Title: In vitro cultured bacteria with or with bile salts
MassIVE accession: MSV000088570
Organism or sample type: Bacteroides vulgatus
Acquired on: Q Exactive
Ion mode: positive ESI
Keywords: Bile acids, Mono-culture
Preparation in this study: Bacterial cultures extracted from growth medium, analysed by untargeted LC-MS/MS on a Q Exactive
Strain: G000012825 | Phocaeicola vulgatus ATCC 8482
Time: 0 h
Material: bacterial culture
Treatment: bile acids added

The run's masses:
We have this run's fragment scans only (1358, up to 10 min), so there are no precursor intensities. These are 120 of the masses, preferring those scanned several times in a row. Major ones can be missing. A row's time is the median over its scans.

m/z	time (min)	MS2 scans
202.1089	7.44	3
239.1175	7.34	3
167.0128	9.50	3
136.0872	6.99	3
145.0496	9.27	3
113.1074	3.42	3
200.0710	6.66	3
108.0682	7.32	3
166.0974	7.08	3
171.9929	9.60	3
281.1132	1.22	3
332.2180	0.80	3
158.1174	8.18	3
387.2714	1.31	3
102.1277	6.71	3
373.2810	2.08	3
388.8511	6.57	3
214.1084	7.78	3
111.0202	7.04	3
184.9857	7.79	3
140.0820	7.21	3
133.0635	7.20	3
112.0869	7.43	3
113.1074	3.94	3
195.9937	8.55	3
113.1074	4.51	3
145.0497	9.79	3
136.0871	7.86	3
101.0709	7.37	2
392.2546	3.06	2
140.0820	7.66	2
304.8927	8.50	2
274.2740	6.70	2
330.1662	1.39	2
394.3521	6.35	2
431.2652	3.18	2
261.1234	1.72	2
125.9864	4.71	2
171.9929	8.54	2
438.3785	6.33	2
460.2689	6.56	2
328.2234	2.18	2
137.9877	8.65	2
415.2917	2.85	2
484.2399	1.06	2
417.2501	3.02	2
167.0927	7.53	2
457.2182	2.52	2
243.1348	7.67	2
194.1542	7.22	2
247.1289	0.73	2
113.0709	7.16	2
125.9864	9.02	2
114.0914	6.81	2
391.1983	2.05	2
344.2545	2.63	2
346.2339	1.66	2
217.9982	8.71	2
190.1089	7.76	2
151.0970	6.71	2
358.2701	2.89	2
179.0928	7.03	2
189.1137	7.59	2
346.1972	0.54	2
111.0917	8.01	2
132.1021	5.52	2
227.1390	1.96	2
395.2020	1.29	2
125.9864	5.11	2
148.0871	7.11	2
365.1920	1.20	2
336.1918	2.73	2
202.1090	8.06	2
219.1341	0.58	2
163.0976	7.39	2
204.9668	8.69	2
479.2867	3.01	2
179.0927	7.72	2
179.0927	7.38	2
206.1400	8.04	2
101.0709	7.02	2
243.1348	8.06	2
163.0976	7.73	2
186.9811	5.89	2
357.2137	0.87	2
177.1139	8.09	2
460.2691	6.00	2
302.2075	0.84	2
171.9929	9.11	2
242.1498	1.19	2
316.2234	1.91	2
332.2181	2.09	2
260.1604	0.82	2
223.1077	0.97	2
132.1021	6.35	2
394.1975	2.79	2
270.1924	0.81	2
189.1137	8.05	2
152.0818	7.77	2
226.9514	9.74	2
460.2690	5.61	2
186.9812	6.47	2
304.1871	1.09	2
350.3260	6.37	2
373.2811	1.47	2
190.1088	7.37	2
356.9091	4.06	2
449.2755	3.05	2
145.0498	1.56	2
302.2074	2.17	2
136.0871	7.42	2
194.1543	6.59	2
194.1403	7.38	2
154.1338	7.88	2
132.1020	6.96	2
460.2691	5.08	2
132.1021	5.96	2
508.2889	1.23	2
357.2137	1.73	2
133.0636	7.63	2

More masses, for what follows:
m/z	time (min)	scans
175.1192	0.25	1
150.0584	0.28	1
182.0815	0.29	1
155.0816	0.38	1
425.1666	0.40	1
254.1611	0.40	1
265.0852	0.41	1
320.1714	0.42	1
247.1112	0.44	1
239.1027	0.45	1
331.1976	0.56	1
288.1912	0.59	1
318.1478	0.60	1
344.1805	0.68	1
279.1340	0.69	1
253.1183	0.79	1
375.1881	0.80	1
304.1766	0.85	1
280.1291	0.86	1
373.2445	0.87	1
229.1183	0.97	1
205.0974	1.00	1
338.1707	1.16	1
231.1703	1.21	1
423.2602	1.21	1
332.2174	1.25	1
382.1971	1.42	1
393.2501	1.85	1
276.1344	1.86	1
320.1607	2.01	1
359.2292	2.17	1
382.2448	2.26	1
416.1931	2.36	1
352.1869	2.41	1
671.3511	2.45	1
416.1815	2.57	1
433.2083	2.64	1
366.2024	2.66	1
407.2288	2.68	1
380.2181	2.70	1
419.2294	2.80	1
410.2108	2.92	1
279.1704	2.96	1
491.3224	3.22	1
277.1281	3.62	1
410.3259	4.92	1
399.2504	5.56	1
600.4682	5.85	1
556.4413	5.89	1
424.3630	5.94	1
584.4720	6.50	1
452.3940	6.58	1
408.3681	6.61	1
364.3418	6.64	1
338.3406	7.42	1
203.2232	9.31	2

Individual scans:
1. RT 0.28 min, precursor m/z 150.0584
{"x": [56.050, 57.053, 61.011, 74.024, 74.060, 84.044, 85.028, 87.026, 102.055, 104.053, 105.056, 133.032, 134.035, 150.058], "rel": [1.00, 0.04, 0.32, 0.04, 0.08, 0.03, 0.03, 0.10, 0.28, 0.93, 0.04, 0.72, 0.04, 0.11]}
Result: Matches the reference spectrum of Methionine. Formula C5H11NO2S, ion [M+H]+, structure CSCCC(N)C(=O)O.
Peak formulas, by exact mass: m/z 150.058 C5H12NO2S+ precursor; m/z 133.032 C5H9O2S+; m/z 104.053 C4H10NS+; m/z 102.055 C4H8NO2+; m/z 87.026 C4H7S+; m/z 85.028 C4H5O2+; m/z 84.044 C4H6NO+; m/z 74.060 C3H8NO+; m/z 74.024 C2H4NO2+; m/z 61.011 C2H5S+; m/z 56.050 C3H6N+

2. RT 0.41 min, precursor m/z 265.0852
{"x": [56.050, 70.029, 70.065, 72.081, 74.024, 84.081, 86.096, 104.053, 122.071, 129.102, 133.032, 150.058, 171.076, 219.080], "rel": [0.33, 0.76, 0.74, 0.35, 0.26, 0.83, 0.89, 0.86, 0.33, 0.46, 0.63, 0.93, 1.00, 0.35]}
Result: [M+H]+ of C9H16N2O5S, probably CSCCC(NC(=O)CC(N)C(=O)O)C(=O)O. Confidence 0.76.
Candidates for C9H16N2O5S [M+H]+, with the chance of each: CSCCC(NC(=O)CC(N)C(=O)O)C(=O)O: 0.76; not listed: 0.24
Peak formulas, by exact mass: m/z 219.080 C8H15N2O3S+; m/z 171.076 C7H11N2O3+; m/z 150.058 C5H12NO2S+ from *NC(CCSC)C(=O)O; m/z 133.032 C5H9O2S+ from *C(CCSC)C(=O)O; m/z 129.102 C6H13N2O+; m/z 104.053 C4H10NS+; m/z 86.096 C5H12N+; m/z 84.081 C5H10N+; m/z 74.024 C2H4NO2+; m/z 72.081 C4H10N+; m/z 70.065 C4H8N+; m/z 70.029 C3H4NO+; m/z 56.050 C3H6N+

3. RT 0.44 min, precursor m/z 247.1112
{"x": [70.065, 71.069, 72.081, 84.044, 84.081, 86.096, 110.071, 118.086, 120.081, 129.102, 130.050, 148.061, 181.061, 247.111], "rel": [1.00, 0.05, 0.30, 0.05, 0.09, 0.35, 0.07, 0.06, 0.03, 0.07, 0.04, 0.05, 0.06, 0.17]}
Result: [M+H]+ of C10H18N2O3S; probably Prolyl-Methionine, CSCCC(NC(=O)C1CCCN1)C(=O)O or a near isomer. Confidence 0.74.
Peak formulas, by exact mass: m/z 247.111 C10H19N2O3S+ precursor; m/z 129.102 C6H13N2O+; m/z 118.086 C5H12NO2+; m/z 86.096 C5H12N+; m/z 84.081 C5H10N+; m/z 84.044 C4H6NO+; m/z 72.081 C4H10N+; m/z 70.065 C4H8N+

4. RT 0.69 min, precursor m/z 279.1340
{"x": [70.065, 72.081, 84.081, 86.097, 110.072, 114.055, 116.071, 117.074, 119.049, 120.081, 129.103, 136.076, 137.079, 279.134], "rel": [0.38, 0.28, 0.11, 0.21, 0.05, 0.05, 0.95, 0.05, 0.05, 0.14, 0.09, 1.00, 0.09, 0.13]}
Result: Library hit: tyrosyl-proline; C14H18N2O4; [M+H]+; NC(Cc1ccc(O)cc1)C(=O)N1CCCC1C(=O)O. Stereochemistry is not determined.
Peak formulas, by exact mass: m/z 279.134 C14H19N2O4+ precursor; m/z 136.076 C8H10NO+ tyrosine immonium; m/z 120.081 C8H10N+ phenylalanine immonium; m/z 119.049 C8H7O+; m/z 116.071 C5H10NO2+ from *N1CCCC1C(=O)O; m/z 114.055 C5H8NO2+ from *N1CCCC1C(=O)O; m/z 86.097 C5H12N+; m/z 84.081 C5H10N+; m/z 72.081 C4H10N+; m/z 70.065 C4H8N+ pyrrolinium (proline/pyrrolidine immonium)

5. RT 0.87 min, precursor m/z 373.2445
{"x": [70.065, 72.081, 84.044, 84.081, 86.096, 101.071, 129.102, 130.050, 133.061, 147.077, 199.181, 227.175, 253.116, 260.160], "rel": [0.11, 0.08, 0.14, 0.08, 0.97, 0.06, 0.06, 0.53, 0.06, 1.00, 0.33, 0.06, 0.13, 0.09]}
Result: Tentatively Ile-Ile-Gln, CCC(C)C(N)C(=O)NC(C(=O)NC(CCC(N)=O)C(=O)O)C(C)CC or a related isomer (C17H32N4O5, [M+H]+). Confidence 0.52.
Candidates for C17H32N4O5 [M+H]+, with the chance of each: Ile-Ile-Gln, CCC(C)C(N)C(=O)NC(C(=O)NC(CCC(N)=O)C(=O)O)C(C)CC: 0.12; Ile-Leu-Gln, CCC(C)C(N)C(=O)NC(CC(C)C)C(=O)NC(CCC(N)=O)C(=O)O: 0.04; Leu-Leu-Gln, CC(C)CC(N)C(=O)NC(CC(C)C)C(=O)NC(CCC(N)=O)C(=O)O: 0.03; not listed: 0.81
Peak formulas, by exact mass: m/z 260.160 C11H22N3O4+; m/z 227.175 C12H23N2O2+; m/z 199.181 C11H23N2O+; m/z 147.077 C5H11N2O3+; m/z 133.061 C4H9N2O3+; m/z 130.050 C5H8NO3+; m/z 129.102 C6H13N2O+; m/z 101.071 C4H9N2O+; m/z 86.096 C5H12N+; m/z 84.081 C5H10N+; m/z 84.044 C4H6NO+; m/z 72.081 C4H10N+; m/z 70.065 C4H8N+

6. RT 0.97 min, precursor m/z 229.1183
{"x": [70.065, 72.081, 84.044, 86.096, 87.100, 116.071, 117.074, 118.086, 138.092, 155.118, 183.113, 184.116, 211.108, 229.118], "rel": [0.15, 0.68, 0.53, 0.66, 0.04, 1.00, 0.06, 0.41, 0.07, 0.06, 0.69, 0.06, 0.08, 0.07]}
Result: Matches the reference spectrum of Pyroglutamylvaline. Formula C10H16N2O4, ion [M+H]+, structure CC(C)C(NC(=O)C1CCC(=O)N1)C(=O)O.
Peak formulas, by exact mass: m/z 229.118 C10H17N2O4+ precursor; m/z 211.108 C10H15N2O3+; m/z 183.113 C9H15N2O2+; m/z 155.118 C8H15N2O+; m/z 138.092 C8H12NO+; m/z 118.086 C5H12NO2+; m/z 116.071 C5H10NO2+; m/z 86.096 C5H12N+; m/z 84.044 C4H6NO+ from *C1CCC(=O)N1; m/z 72.081 C4H10N+ valine immonium; m/z 70.065 C4H8N+ pyrrolinium (proline/pyrrolidine immonium)

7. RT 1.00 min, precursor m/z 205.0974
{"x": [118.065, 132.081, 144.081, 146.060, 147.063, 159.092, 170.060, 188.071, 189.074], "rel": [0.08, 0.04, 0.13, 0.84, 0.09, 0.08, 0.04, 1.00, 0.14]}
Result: C11H12N2O2, seen as [M+H]+. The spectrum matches Tryptophan, NC(Cc1c[nH]c2ccccc12)C(=O)O (MSI level 2). The isomer O=C(O)CNCc1c[nH]c2ccccc12 fits about as well.
Peak formulas, by exact mass: m/z 188.071 C11H10NO2+; m/z 170.060 C11H8NO+; m/z 159.092 C10H11N2+; m/z 146.060 C9H8NO+; m/z 144.081 C10H10N+; m/z 132.081 C9H10N+; m/z 118.065 C8H8N+

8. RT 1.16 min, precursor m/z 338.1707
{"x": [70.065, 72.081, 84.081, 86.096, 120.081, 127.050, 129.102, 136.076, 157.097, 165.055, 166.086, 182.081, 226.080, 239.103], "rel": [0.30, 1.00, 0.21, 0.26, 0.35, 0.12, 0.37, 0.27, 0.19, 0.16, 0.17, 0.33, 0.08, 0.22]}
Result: Tentatively Val-Gly-Tyr, CC(C)C(N)C(=O)NCC(=O)NC(Cc1ccc(O)cc1)C(=O)O or a related isomer (C16H23N3O5, [M+H]+). Confidence 0.52.
Candidates for C16H23N3O5 [M+H]+, with the chance of each: Val-Gly-Tyr, CC(C)C(N)C(=O)NCC(=O)NC(Cc1ccc(O)cc1)C(=O)O: 0.34; Gly-Val-Tyr, CC(C)C(NC(=O)CN)C(=O)NC(Cc1ccc(O)cc1)C(=O)O: 0.08; not listed: 0.58
Peak formulas, by exact mass: m/z 239.103 C11H15N2O4+; m/z 182.081 C9H12NO3+; m/z 166.086 C9H12NO2+; m/z 165.055 C9H9O3+; m/z 157.097 C7H13N2O2+; m/z 136.076 C8H10NO+; m/z 129.102 C6H13N2O+; m/z 127.050 C5H7N2O2+; m/z 120.081 C8H10N+; m/z 86.096 C5H12N+; m/z 84.081 C5H10N+; m/z 72.081 C4H10N+; m/z 70.065 C4H8N+

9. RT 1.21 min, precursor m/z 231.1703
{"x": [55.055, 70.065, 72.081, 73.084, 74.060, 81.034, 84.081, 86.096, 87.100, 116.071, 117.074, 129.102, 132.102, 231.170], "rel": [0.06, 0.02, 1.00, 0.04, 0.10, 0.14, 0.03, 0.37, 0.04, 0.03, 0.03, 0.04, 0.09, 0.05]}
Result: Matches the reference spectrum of ValylIsoleucine. Formula C11H22N2O3, ion [M+H]+, structure CCC(C)C(NC(=O)C(N)C(C)C)C(=O)O. A positional isomer or stereoisomer could give the same spectrum.
Peak formulas, by exact mass: m/z 231.170 C11H23N2O3+ precursor; m/z 132.102 C6H14NO2+; m/z 129.102 C6H13N2O+; m/z 116.071 C5H10NO2+; m/z 86.096 C5H12N+; m/z 84.081 C5H10N+; m/z 74.060 C3H8NO+; m/z 72.081 C4H10N+; m/z 70.065 C4H8N+; m/z 55.055 C4H7+

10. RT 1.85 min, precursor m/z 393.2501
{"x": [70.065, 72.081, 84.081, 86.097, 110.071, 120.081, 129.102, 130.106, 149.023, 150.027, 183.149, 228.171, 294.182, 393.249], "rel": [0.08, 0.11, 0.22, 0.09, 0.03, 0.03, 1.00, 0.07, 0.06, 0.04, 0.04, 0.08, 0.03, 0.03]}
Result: Tentatively Val-Lys-Phe, CC(C)C(N)C(=O)NC(CCCCN)C(=O)NC(Cc1ccccc1)C(=O)O or a related isomer (C20H32N4O4, [M+H]+). Confidence 0.61.
Peak formulas, by exact mass: m/z 393.249 C20H33N4O4+ precursor; m/z 228.171 C11H22N3O2+; m/z 183.149 C10H19N2O+; m/z 149.023 C8H5O3+; m/z 129.102 C6H13N2O+; m/z 86.097 C5H12N+; m/z 84.081 C5H10N+; m/z 72.081 C4H10N+; m/z 70.065 C4H8N+

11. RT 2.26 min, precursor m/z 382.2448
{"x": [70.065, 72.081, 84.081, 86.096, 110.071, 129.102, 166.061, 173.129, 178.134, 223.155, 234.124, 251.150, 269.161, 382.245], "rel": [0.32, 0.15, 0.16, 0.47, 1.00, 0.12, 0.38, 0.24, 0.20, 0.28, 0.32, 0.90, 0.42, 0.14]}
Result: Tentatively CCC(C)C(NC(=O)C(Cc1cnc[nH]1)NC(=O)C(N)CC(C)C)C(=O)O or a related isomer (C18H31N5O4, [M+H]+). Confidence 0.52. Likely class: Polypeptides.
Peak formulas, by exact mass: m/z 382.245 C18H32N5O4+ precursor; m/z 269.161 C12H21N4O3+; m/z 251.150 C12H19N4O2+; m/z 234.124 C12H16N3O2+; m/z 223.155 C11H19N4O+; m/z 178.134 C10H16N3+; m/z 173.129 C8H17N2O2+; m/z 166.061 C7H8N3O2+; m/z 129.102 C6H13N2O+; m/z 110.071 C5H8N3+; m/z 86.096 C5H12N+; m/z 84.081 C5H10N+; m/z 72.081 C4H10N+; m/z 70.065 C4H8N+

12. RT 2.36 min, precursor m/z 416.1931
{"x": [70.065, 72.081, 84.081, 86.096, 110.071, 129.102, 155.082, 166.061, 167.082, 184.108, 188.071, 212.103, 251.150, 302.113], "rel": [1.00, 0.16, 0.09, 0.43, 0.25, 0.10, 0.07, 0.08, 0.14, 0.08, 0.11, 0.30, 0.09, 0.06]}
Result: Tentatively NC(=O)CC(NC(=O)C1CCCN1)C(=O)NC(Cc1c[nH]c2ccccc12)C(=O)O or a related isomer (C20H25N5O5, [M+H]+). Confidence 0.68.
Peak formulas, by exact mass: m/z 302.113 C15H16N3O4+; m/z 251.150 C12H19N4O2+; m/z 212.103 C9H14N3O3+; m/z 188.071 C11H10NO2+; m/z 184.108 C8H14N3O2+; m/z 167.082 C8H11N2O2+; m/z 166.061 C7H8N3O2+; m/z 155.082 C7H11N2O2+; m/z 129.102 C6H13N2O+; m/z 110.071 C5H8N3+; m/z 86.096 C5H12N+; m/z 84.081 C5H10N+; m/z 72.081 C4H10N+; m/z 70.065 C4H8N+

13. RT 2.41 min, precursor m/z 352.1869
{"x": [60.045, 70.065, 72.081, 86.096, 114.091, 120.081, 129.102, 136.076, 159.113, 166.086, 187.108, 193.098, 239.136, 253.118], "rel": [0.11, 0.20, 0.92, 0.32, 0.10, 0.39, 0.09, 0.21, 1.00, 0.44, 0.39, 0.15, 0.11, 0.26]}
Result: Tentatively Val-Ser-Phe, CC(C)C(N)C(=O)NC(CO)C(=O)NC(Cc1ccccc1)C(=O)O or a related isomer (C17H25N3O5, [M+H]+). Confidence 0.70.
Peak formulas, by exact mass: m/z 253.118 C12H17N2O4+; m/z 193.098 C10H13N2O2+; m/z 187.108 C8H15N2O3+; m/z 166.086 C9H12NO2+; m/z 159.113 C7H15N2O2+; m/z 136.076 C8H10NO+; m/z 129.102 C6H13N2O+; m/z 120.081 C8H10N+; m/z 114.091 C6H12NO+; m/z 86.096 C5H12N+; m/z 72.081 C4H10N+; m/z 70.065 C4H8N+; m/z 60.045 C2H6NO+

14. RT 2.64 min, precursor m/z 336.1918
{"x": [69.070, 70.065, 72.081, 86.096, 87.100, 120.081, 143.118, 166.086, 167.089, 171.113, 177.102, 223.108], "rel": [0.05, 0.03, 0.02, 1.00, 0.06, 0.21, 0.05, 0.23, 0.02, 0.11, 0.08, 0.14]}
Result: Tentatively Ile-Gly-Phe, CCC(C)C(N)C(=O)NCC(=O)NC(Cc1ccccc1)C(=O)O or a related isomer (C17H25N3O4, [M+H]+). Confidence 0.61. Likely class: Polypeptides.
Peak formulas, by exact mass: m/z 223.108 C11H15N2O3+; m/z 177.102 C10H13N2O+; m/z 171.113 C8H15N2O2+; m/z 166.086 C9H12NO2+; m/z 143.118 C7H15N2O+; m/z 120.081 C8H10N+; m/z 86.096 C5H12N+; m/z 69.070 C5H9+

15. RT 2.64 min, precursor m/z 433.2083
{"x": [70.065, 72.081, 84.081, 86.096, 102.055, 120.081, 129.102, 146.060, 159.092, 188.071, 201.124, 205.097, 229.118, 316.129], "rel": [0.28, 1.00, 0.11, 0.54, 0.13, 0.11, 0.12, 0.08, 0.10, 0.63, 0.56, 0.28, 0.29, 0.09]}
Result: Tentatively CC(C)C(N)C(=O)NC(CCC(=O)O)C(=O)NC(Cc1c[nH]c2ccccc12)C(=O)O or a related isomer (C21H28N4O6, [M+H]+). Confidence 0.52. Likely class: Polypeptides.
Candidates for C21H28N4O6 [M+H]+, with the chance of each: CC(C)C(N)C(=O)NC(CCC(=O)O)C(=O)NC(Cc1c[nH]c2ccccc12)C(=O)O: 0.34; CC(C)C(NC(=O)C(N)CCC(=O)O)C(=O)NC(Cc1c[nH]c2ccccc12)C(=O)O: 0.07; not listed: 0.59
Peak formulas, by exact mass: m/z 316.129 C16H18N3O4+; m/z 229.118 C10H17N2O4+; m/z 205.097 C11H13N2O2+; m/z 201.124 C9H17N2O3+; m/z 188.071 C11H10NO2+; m/z 159.092 C10H11N2+; m/z 146.060 C9H8NO+; m/z 129.102 C6H13N2O+; m/z 120.081 C8H10N+; m/z 102.055 C4H8NO2+; m/z 86.096 C5H12N+; m/z 84.081 C5H10N+; m/z 72.081 C4H10N+; m/z 70.065 C4H8N+

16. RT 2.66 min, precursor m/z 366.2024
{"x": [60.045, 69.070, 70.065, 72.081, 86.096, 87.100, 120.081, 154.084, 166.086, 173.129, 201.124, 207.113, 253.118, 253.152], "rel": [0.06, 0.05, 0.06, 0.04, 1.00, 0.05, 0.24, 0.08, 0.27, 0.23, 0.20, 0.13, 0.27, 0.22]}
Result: Tentatively Ile-Ser-Phe, CCC(C)C(N)C(=O)NC(CO)C(=O)NC(Cc1ccccc1)C(=O)O or a related isomer (C18H27N3O5, [M+H]+). Confidence 0.51.
Peak formulas, by exact mass: m/z 253.118 C12H17N2O4+; m/z 207.113 C11H15N2O2+; m/z 201.124 C9H17N2O3+; m/z 173.129 C8H17N2O2+; m/z 166.086 C9H12NO2+; m/z 120.081 C8H10N+; m/z 86.096 C5H12N+; m/z 72.081 C4H10N+; m/z 70.065 C4H8N+; m/z 69.070 C5H9+; m/z 60.045 C2H6NO+

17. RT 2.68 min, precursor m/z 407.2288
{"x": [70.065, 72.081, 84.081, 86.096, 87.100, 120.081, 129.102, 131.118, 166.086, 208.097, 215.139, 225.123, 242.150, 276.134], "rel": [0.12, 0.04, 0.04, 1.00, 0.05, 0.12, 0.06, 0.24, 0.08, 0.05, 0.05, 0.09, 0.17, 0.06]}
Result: Tentatively Leu-Gln-Phe, CC(C)CC(N)C(=O)NC(CCC(N)=O)C(=O)NC(Cc1ccccc1)C(=O)O or a related isomer (C20H30N4O5, [M+H]+). Confidence 0.52.
Peak formulas, by exact mass: m/z 276.134 C14H18N3O3+; m/z 242.150 C11H20N3O3+; m/z 225.123 C11H17N2O3+; m/z 215.139 C10H19N2O3+; m/z 208.097 C11H14NO3+; m/z 166.086 C9H12NO2+; m/z 131.118 C6H15N2O+; m/z 129.102 C6H13N2O+; m/z 120.081 C8H10N+; m/z 86.096 C5H12N+; m/z 84.081 C5H10N+; m/z 72.081 C4H10N+; m/z 70.065 C4H8N+

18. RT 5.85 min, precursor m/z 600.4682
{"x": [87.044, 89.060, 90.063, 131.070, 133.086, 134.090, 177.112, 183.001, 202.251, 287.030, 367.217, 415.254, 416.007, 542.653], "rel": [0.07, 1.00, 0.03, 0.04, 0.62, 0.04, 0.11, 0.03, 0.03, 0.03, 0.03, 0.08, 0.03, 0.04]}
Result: [M+NH4]+ of C30H62O10; probably Polidocanol, CCCCCCCCCCCCOCCOCCOCCOCCOCCOCCOCCOCCOCCO or a near isomer. Confidence 0.84.
Peak formulas, by exact mass: m/z 415.254 C18H39O10+; m/z 177.112 C8H17O4+; m/z 133.086 C6H13O3+; m/z 89.060 C4H9O2+; m/z 87.044 C4H7O2+

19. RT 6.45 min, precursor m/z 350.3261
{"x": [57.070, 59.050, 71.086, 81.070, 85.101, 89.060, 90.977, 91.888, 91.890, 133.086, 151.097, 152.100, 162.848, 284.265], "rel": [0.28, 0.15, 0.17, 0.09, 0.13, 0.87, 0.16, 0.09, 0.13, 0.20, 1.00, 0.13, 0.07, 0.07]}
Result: Tentatively 2-[2-(2-tridecoxyethoxy)ethoxy]ethanol, CCCCCCCCCCCCCOCCOCCOCCO or a related isomer (C19H40O4, [M+NH4]+). Confidence 0.54.
Peak formulas, by exact mass: m/z 151.097 C6H15O4+; m/z 85.101 C6H13+; m/z 81.070 C6H9+; m/z 71.086 C5H11+; m/z 59.050 C3H7O+; m/z 57.070 C4H9+

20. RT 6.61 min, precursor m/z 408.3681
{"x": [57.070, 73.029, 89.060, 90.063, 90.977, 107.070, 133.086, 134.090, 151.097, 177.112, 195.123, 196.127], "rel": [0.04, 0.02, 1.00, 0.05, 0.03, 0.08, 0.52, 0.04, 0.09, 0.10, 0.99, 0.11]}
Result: Tentatively 2-[2-[2-(2-tetradecoxyethoxy)ethoxy]ethoxy]ethanol, CCCCCCCCCCCCCCOCCOCCOCCOCCO or a related isomer (C22H46O5, [M+NH4]+). Confidence 0.64.
Peak formulas, by exact mass: m/z 195.123 C8H19O5+; m/z 151.097 C6H15O4+; m/z 107.070 C4H11O3+; m/z 57.070 C4H9+

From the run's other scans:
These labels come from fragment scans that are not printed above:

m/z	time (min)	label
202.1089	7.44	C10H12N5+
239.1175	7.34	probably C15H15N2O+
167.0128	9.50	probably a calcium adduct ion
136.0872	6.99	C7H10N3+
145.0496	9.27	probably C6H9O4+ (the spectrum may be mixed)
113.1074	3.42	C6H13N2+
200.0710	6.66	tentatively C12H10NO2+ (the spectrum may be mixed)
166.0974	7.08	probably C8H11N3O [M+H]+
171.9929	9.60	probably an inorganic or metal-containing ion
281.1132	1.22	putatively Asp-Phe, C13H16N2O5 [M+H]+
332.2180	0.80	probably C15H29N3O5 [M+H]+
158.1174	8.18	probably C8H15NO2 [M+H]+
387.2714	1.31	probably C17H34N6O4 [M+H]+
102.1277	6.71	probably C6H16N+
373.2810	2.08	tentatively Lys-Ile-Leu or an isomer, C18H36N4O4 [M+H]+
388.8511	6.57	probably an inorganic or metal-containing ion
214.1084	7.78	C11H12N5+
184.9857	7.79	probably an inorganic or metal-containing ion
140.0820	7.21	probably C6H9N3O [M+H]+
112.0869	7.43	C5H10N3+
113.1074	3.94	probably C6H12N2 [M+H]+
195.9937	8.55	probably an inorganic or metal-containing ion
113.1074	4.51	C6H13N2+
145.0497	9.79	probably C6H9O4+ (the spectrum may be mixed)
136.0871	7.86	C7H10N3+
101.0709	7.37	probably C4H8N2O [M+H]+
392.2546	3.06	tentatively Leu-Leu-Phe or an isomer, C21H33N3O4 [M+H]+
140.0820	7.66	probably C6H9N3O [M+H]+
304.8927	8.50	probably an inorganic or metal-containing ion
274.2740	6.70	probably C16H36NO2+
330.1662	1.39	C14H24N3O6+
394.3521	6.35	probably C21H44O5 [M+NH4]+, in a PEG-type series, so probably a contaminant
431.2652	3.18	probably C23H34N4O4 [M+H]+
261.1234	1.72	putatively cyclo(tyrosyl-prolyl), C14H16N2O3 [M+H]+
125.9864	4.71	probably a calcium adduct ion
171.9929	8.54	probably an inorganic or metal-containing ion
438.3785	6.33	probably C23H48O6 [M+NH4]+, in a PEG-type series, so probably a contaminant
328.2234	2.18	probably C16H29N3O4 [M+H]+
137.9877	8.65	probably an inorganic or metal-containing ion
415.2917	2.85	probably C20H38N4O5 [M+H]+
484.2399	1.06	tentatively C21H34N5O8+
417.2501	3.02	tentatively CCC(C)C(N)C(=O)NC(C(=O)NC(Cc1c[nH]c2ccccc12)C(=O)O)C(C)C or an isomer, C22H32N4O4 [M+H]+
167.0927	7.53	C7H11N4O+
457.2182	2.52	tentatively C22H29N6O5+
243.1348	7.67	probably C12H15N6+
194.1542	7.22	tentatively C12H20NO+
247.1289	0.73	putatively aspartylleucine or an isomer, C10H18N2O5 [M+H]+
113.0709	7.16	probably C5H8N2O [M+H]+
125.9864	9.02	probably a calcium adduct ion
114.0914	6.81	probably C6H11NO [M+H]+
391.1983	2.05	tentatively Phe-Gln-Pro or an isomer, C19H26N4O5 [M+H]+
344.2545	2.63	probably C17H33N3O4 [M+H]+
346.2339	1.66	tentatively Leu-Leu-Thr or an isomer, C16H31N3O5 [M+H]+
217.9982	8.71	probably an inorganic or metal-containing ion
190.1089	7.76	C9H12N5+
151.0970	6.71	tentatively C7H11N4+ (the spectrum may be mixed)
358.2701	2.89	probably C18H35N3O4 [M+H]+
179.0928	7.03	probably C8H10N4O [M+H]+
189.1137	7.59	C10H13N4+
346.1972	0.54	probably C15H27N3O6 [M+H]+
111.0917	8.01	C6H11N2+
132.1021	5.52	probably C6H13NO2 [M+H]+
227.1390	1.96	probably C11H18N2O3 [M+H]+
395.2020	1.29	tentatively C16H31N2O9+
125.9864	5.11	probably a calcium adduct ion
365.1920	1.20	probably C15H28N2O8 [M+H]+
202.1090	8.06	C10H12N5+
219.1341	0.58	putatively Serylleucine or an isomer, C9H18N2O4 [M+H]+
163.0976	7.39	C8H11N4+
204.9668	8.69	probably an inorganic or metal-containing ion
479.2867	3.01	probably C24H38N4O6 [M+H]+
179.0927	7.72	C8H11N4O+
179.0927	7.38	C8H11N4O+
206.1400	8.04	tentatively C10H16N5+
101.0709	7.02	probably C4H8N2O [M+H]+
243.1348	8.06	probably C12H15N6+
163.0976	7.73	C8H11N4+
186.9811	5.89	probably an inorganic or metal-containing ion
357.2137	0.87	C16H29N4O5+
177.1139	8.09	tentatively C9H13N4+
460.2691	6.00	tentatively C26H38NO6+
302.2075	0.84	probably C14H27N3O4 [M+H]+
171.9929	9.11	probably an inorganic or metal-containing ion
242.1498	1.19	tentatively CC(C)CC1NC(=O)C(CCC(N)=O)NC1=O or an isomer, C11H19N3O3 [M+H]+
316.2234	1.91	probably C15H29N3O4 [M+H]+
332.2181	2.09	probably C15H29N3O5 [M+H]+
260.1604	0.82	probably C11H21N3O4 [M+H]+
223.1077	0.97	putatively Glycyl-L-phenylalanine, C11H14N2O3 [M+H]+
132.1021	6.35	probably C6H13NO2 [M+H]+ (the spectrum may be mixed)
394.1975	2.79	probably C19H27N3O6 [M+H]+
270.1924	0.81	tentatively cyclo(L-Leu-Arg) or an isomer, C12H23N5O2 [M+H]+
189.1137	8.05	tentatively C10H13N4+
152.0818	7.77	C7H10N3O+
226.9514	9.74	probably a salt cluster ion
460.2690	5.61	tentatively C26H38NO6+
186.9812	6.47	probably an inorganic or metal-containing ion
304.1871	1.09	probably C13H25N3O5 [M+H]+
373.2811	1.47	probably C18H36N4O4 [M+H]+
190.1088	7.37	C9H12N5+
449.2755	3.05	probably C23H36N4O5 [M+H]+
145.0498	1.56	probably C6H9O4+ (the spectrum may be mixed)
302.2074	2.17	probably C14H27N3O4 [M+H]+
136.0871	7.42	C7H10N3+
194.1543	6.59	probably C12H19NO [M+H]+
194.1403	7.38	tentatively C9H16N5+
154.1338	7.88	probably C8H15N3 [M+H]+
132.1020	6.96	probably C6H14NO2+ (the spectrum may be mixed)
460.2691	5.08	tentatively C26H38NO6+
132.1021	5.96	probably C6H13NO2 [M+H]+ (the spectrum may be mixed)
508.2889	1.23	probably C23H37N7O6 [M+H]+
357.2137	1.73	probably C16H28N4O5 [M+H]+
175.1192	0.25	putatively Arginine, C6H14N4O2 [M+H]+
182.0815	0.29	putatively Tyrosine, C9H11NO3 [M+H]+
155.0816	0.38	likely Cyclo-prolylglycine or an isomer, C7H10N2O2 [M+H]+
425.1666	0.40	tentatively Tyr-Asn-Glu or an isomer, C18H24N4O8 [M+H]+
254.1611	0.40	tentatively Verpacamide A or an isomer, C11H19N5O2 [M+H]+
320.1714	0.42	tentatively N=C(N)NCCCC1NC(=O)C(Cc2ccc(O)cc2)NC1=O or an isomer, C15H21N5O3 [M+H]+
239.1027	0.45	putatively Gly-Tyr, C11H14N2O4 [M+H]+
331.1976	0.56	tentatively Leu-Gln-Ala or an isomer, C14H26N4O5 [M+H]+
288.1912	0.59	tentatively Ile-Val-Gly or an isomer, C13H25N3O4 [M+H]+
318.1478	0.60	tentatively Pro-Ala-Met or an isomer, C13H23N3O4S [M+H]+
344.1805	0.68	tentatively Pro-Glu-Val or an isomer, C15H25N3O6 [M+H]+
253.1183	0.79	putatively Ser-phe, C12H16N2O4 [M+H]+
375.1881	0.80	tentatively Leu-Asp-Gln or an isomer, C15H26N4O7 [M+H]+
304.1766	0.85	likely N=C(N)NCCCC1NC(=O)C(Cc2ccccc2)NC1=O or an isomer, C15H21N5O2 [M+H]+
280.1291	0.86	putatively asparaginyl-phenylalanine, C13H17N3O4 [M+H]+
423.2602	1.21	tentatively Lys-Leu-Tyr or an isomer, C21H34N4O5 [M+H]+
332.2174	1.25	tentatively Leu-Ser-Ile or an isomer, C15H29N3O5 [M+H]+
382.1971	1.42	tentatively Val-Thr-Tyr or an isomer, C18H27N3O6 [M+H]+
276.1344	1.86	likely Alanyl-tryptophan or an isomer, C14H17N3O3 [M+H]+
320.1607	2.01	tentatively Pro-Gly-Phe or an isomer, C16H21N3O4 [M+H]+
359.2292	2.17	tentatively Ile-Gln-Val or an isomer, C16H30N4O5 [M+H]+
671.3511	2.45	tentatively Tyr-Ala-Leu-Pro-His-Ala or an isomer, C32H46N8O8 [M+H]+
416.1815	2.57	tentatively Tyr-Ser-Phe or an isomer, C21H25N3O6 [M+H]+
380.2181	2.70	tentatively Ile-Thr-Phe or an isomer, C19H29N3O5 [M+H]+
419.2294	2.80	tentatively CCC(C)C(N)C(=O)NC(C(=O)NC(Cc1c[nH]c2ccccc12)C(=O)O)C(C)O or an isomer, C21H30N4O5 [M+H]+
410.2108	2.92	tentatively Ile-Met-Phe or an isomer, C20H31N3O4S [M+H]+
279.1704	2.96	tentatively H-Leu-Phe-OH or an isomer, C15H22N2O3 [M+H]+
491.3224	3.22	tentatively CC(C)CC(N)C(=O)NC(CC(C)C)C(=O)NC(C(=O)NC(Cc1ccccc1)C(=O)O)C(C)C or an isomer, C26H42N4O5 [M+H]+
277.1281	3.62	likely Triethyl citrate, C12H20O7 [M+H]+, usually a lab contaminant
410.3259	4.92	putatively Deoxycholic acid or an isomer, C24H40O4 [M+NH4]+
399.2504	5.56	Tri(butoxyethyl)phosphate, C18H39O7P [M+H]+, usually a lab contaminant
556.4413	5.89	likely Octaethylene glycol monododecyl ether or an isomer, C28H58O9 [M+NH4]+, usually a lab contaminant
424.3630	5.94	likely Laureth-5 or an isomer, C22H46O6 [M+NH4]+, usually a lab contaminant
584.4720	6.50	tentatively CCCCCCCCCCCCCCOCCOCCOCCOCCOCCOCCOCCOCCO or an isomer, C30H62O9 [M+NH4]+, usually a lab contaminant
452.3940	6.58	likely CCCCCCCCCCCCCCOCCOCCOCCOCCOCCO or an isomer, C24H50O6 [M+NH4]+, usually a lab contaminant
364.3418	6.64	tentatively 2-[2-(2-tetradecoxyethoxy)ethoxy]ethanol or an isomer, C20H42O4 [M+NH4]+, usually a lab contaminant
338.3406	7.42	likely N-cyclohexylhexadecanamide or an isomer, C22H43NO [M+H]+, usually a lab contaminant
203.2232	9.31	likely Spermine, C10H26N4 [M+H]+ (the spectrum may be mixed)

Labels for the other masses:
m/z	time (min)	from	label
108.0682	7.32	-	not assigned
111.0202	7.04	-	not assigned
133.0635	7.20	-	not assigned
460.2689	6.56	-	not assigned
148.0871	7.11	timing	probably [M+H-H2O]+ of the molecule that gives 166.0974 (C8H11N3O)
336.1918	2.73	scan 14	tentatively Ile-Gly-Phe or an isomer, C17H25N3O4 [M+H]+
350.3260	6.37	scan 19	tentatively 2-[2-(2-tridecoxyethoxy)ethoxy]ethanol or an isomer, C19H40O4 [M+NH4]+, usually a lab contaminant
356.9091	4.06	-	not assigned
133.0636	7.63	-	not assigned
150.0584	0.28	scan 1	putatively Methionine, C5H11NO2S [M+H]+
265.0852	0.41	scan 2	likely CSCCC(NC(=O)CC(N)C(=O)O)C(=O)O, C9H16N2O5S [M+H]+
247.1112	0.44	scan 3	likely Prolyl-Methionine or an isomer, C10H18N2O3S [M+H]+
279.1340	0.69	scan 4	putatively tyrosyl-proline, C14H18N2O4 [M+H]+
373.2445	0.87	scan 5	tentatively Ile-Ile-Gln or an isomer, C17H32N4O5 [M+H]+
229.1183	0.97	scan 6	putatively Pyroglutamylvaline, C10H16N2O4 [M+H]+
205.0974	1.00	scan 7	putatively Tryptophan or an isomer, C11H12N2O2 [M+H]+
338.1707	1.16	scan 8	tentatively Val-Gly-Tyr or an isomer, C16H23N3O5 [M+H]+
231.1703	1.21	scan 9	putatively ValylIsoleucine or an isomer, C11H22N2O3 [M+H]+
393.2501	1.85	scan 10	tentatively Val-Lys-Phe or an isomer, C20H32N4O4 [M+H]+
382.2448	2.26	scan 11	tentatively CCC(C)C(NC(=O)C(Cc1cnc[nH]1)NC(=O)C(N)CC(C)C)C(=O)O or an isomer, C18H31N5O4 [M+H]+
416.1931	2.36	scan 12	tentatively NC(=O)CC(NC(=O)C1CCCN1)C(=O)NC(Cc1c[nH]c2ccccc12)C(=O)O or an isomer, C20H25N5O5 [M+H]+
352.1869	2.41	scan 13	tentatively Val-Ser-Phe or an isomer, C17H25N3O5 [M+H]+
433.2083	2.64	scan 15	tentatively CC(C)C(N)C(=O)NC(CCC(=O)O)C(=O)NC(Cc1c[nH]c2ccccc12)C(=O)O or an isomer, C21H28N4O6 [M+H]+
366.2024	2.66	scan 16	tentatively Ile-Ser-Phe or an isomer, C18H27N3O5 [M+H]+
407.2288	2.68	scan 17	tentatively Leu-Gln-Phe or an isomer, C20H30N4O5 [M+H]+
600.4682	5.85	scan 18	likely Polidocanol or an isomer, C30H62O10 [M+NH4]+, usually a lab contaminant
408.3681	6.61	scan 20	tentatively 2-[2-[2-(2-tetradecoxyethoxy)ethoxy]ethoxy]ethanol or an isomer, C22H46O5 [M+NH4]+, usually a lab contaminant

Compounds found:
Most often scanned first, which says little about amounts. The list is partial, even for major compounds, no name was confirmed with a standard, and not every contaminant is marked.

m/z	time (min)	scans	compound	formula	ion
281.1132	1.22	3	putatively Asp-Phe	C13H16N2O5	[M+H]+
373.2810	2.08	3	tentatively Lys-Ile-Leu or an isomer	C18H36N4O4	[M+H]+
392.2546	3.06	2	tentatively Leu-Leu-Phe or an isomer	C21H33N3O4	[M+H]+
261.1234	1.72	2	putatively cyclo(tyrosyl-prolyl)	C14H16N2O3	[M+H]+
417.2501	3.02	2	tentatively CCC(C)C(N)C(=O)NC(C(=O)NC(Cc1c[nH]c2ccccc12)C(=O)O)C(C)C or an isomer	C22H32N4O4	[M+H]+
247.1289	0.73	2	putatively aspartylleucine or an isomer	C10H18N2O5	[M+H]+
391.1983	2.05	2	tentatively Phe-Gln-Pro or an isomer	C19H26N4O5	[M+H]+
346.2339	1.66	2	tentatively Leu-Leu-Thr or an isomer	C16H31N3O5	[M+H]+
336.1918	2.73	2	tentatively Ile-Gly-Phe or an isomer	C17H25N3O4	[M+H]+
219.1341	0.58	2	putatively Serylleucine or an isomer	C9H18N2O4	[M+H]+
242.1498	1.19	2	tentatively CC(C)CC1NC(=O)C(CCC(N)=O)NC1=O or an isomer	C11H19N3O3	[M+H]+
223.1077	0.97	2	putatively Glycyl-L-phenylalanine	C11H14N2O3	[M+H]+
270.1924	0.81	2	tentatively cyclo(L-Leu-Arg) or an isomer	C12H23N5O2	[M+H]+
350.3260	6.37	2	tentatively 2-[2-(2-tridecoxyethoxy)ethoxy]ethanol or an isomer, usually a lab contaminant	C19H40O4	[M+NH4]+
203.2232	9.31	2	likely Spermine (the spectrum may be mixed)	C10H26N4	[M+H]+
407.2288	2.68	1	tentatively Leu-Gln-Phe or an isomer	C20H30N4O5	[M+H]+
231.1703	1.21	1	putatively ValylIsoleucine or an isomer	C11H22N2O3	[M+H]+
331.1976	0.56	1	tentatively Leu-Gln-Ala or an isomer	C14H26N4O5	[M+H]+
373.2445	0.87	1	tentatively Ile-Ile-Gln or an isomer	C17H32N4O5	[M+H]+
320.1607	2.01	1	tentatively Pro-Gly-Phe or an isomer	C16H21N3O4	[M+H]+
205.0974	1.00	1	putatively Tryptophan or an isomer	C11H12N2O2	[M+H]+
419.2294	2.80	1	tentatively CCC(C)C(N)C(=O)NC(C(=O)NC(Cc1c[nH]c2ccccc12)C(=O)O)C(C)O or an isomer	C21H30N4O5	[M+H]+
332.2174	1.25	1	tentatively Leu-Ser-Ile or an isomer	C15H29N3O5	[M+H]+
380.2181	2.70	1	tentatively Ile-Thr-Phe or an isomer	C19H29N3O5	[M+H]+
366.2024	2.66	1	tentatively Ile-Ser-Phe or an isomer	C18H27N3O5	[M+H]+
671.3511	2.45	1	tentatively Tyr-Ala-Leu-Pro-His-Ala or an isomer	C32H46N8O8	[M+H]+
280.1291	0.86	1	putatively asparaginyl-phenylalanine	C13H17N3O4	[M+H]+
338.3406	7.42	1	likely N-cyclohexylhexadecanamide or an isomer, usually a lab contaminant	C22H43NO	[M+H]+
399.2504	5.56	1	Tri(butoxyethyl)phosphate, usually a lab contaminant	C18H39O7P	[M+H]+
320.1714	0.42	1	tentatively N=C(N)NCCCC1NC(=O)C(Cc2ccc(O)cc2)NC1=O or an isomer	C15H21N5O3	[M+H]+
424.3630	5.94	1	likely Laureth-5 or an isomer, usually a lab contaminant	C22H46O6	[M+NH4]+
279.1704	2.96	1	tentatively H-Leu-Phe-OH or an isomer	C15H22N2O3	[M+H]+
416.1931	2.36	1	tentatively NC(=O)CC(NC(=O)C1CCCN1)C(=O)NC(Cc1c[nH]c2ccccc12)C(=O)O or an isomer	C20H25N5O5	[M+H]+
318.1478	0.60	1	tentatively Pro-Ala-Met or an isomer	C13H23N3O4S	[M+H]+
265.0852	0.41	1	likely CSCCC(NC(=O)CC(N)C(=O)O)C(=O)O	C9H16N2O5S	[M+H]+
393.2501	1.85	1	tentatively Val-Lys-Phe or an isomer	C20H32N4O4	[M+H]+
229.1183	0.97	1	putatively Pyroglutamylvaline	C10H16N2O4	[M+H]+
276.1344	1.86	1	likely Alanyl-tryptophan or an isomer	C14H17N3O3	[M+H]+
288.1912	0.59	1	tentatively Ile-Val-Gly or an isomer	C13H25N3O4	[M+H]+
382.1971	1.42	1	tentatively Val-Thr-Tyr or an isomer	C18H27N3O6	[M+H]+
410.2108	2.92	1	tentatively Ile-Met-Phe or an isomer	C20H31N3O4S	[M+H]+
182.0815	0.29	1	putatively Tyrosine	C9H11NO3	[M+H]+
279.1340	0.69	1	putatively tyrosyl-proline	C14H18N2O4	[M+H]+
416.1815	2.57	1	tentatively Tyr-Ser-Phe or an isomer	C21H25N3O6	[M+H]+
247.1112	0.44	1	likely Prolyl-Methionine or an isomer	C10H18N2O3S	[M+H]+
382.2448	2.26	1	tentatively CCC(C)C(NC(=O)C(Cc1cnc[nH]1)NC(=O)C(N)CC(C)C)C(=O)O or an isomer	C18H31N5O4	[M+H]+
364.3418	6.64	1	tentatively 2-[2-(2-tetradecoxyethoxy)ethoxy]ethanol or an isomer, usually a lab contaminant	C20H42O4	[M+NH4]+
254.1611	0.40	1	tentatively Verpacamide A or an isomer	C11H19N5O2	[M+H]+
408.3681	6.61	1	tentatively 2-[2-[2-(2-tetradecoxyethoxy)ethoxy]ethoxy]ethanol or an isomer, usually a lab contaminant	C22H46O5	[M+NH4]+
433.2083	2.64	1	tentatively CC(C)C(N)C(=O)NC(CCC(=O)O)C(=O)NC(Cc1c[nH]c2ccccc12)C(=O)O or an isomer	C21H28N4O6	[M+H]+
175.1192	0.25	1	putatively Arginine	C6H14N4O2	[M+H]+
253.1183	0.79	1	putatively Ser-phe	C12H16N2O4	[M+H]+
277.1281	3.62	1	likely Triethyl citrate, usually a lab contaminant	C12H20O7	[M+H]+
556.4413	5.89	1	likely Octaethylene glycol monododecyl ether or an isomer, usually a lab contaminant	C28H58O9	[M+NH4]+
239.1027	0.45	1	putatively Gly-Tyr	C11H14N2O4	[M+H]+
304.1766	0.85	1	likely N=C(N)NCCCC1NC(=O)C(Cc2ccccc2)NC1=O or an isomer	C15H21N5O2	[M+H]+
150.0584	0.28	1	putatively Methionine	C5H11NO2S	[M+H]+
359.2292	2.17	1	tentatively Ile-Gln-Val or an isomer	C16H30N4O5	[M+H]+
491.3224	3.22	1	tentatively CC(C)CC(N)C(=O)NC(CC(C)C)C(=O)NC(C(=O)NC(Cc1ccccc1)C(=O)O)C(C)C or an isomer	C26H42N4O5	[M+H]+
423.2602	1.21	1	tentatively Lys-Leu-Tyr or an isomer	C21H34N4O5	[M+H]+
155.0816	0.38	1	likely Cyclo-prolylglycine or an isomer	C7H10N2O2	[M+H]+
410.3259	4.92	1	putatively Deoxycholic acid or an isomer	C24H40O4	[M+NH4]+
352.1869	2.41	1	tentatively Val-Ser-Phe or an isomer	C17H25N3O5	[M+H]+
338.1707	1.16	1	tentatively Val-Gly-Tyr or an isomer	C16H23N3O5	[M+H]+
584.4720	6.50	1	tentatively CCCCCCCCCCCCCCOCCOCCOCCOCCOCCOCCOCCOCCO or an isomer, usually a lab contaminant	C30H62O9	[M+NH4]+
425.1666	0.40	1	tentatively Tyr-Asn-Glu or an isomer	C18H24N4O8	[M+H]+
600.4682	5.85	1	likely Polidocanol or an isomer, usually a lab contaminant	C30H62O10	[M+NH4]+
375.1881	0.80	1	tentatively Leu-Asp-Gln or an isomer	C15H26N4O7	[M+H]+
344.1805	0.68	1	tentatively Pro-Glu-Val or an isomer	C15H25N3O6	[M+H]+
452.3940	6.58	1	likely CCCCCCCCCCCCCCOCCOCCOCCOCCOCCO or an isomer, usually a lab contaminant	C24H50O6	[M+NH4]+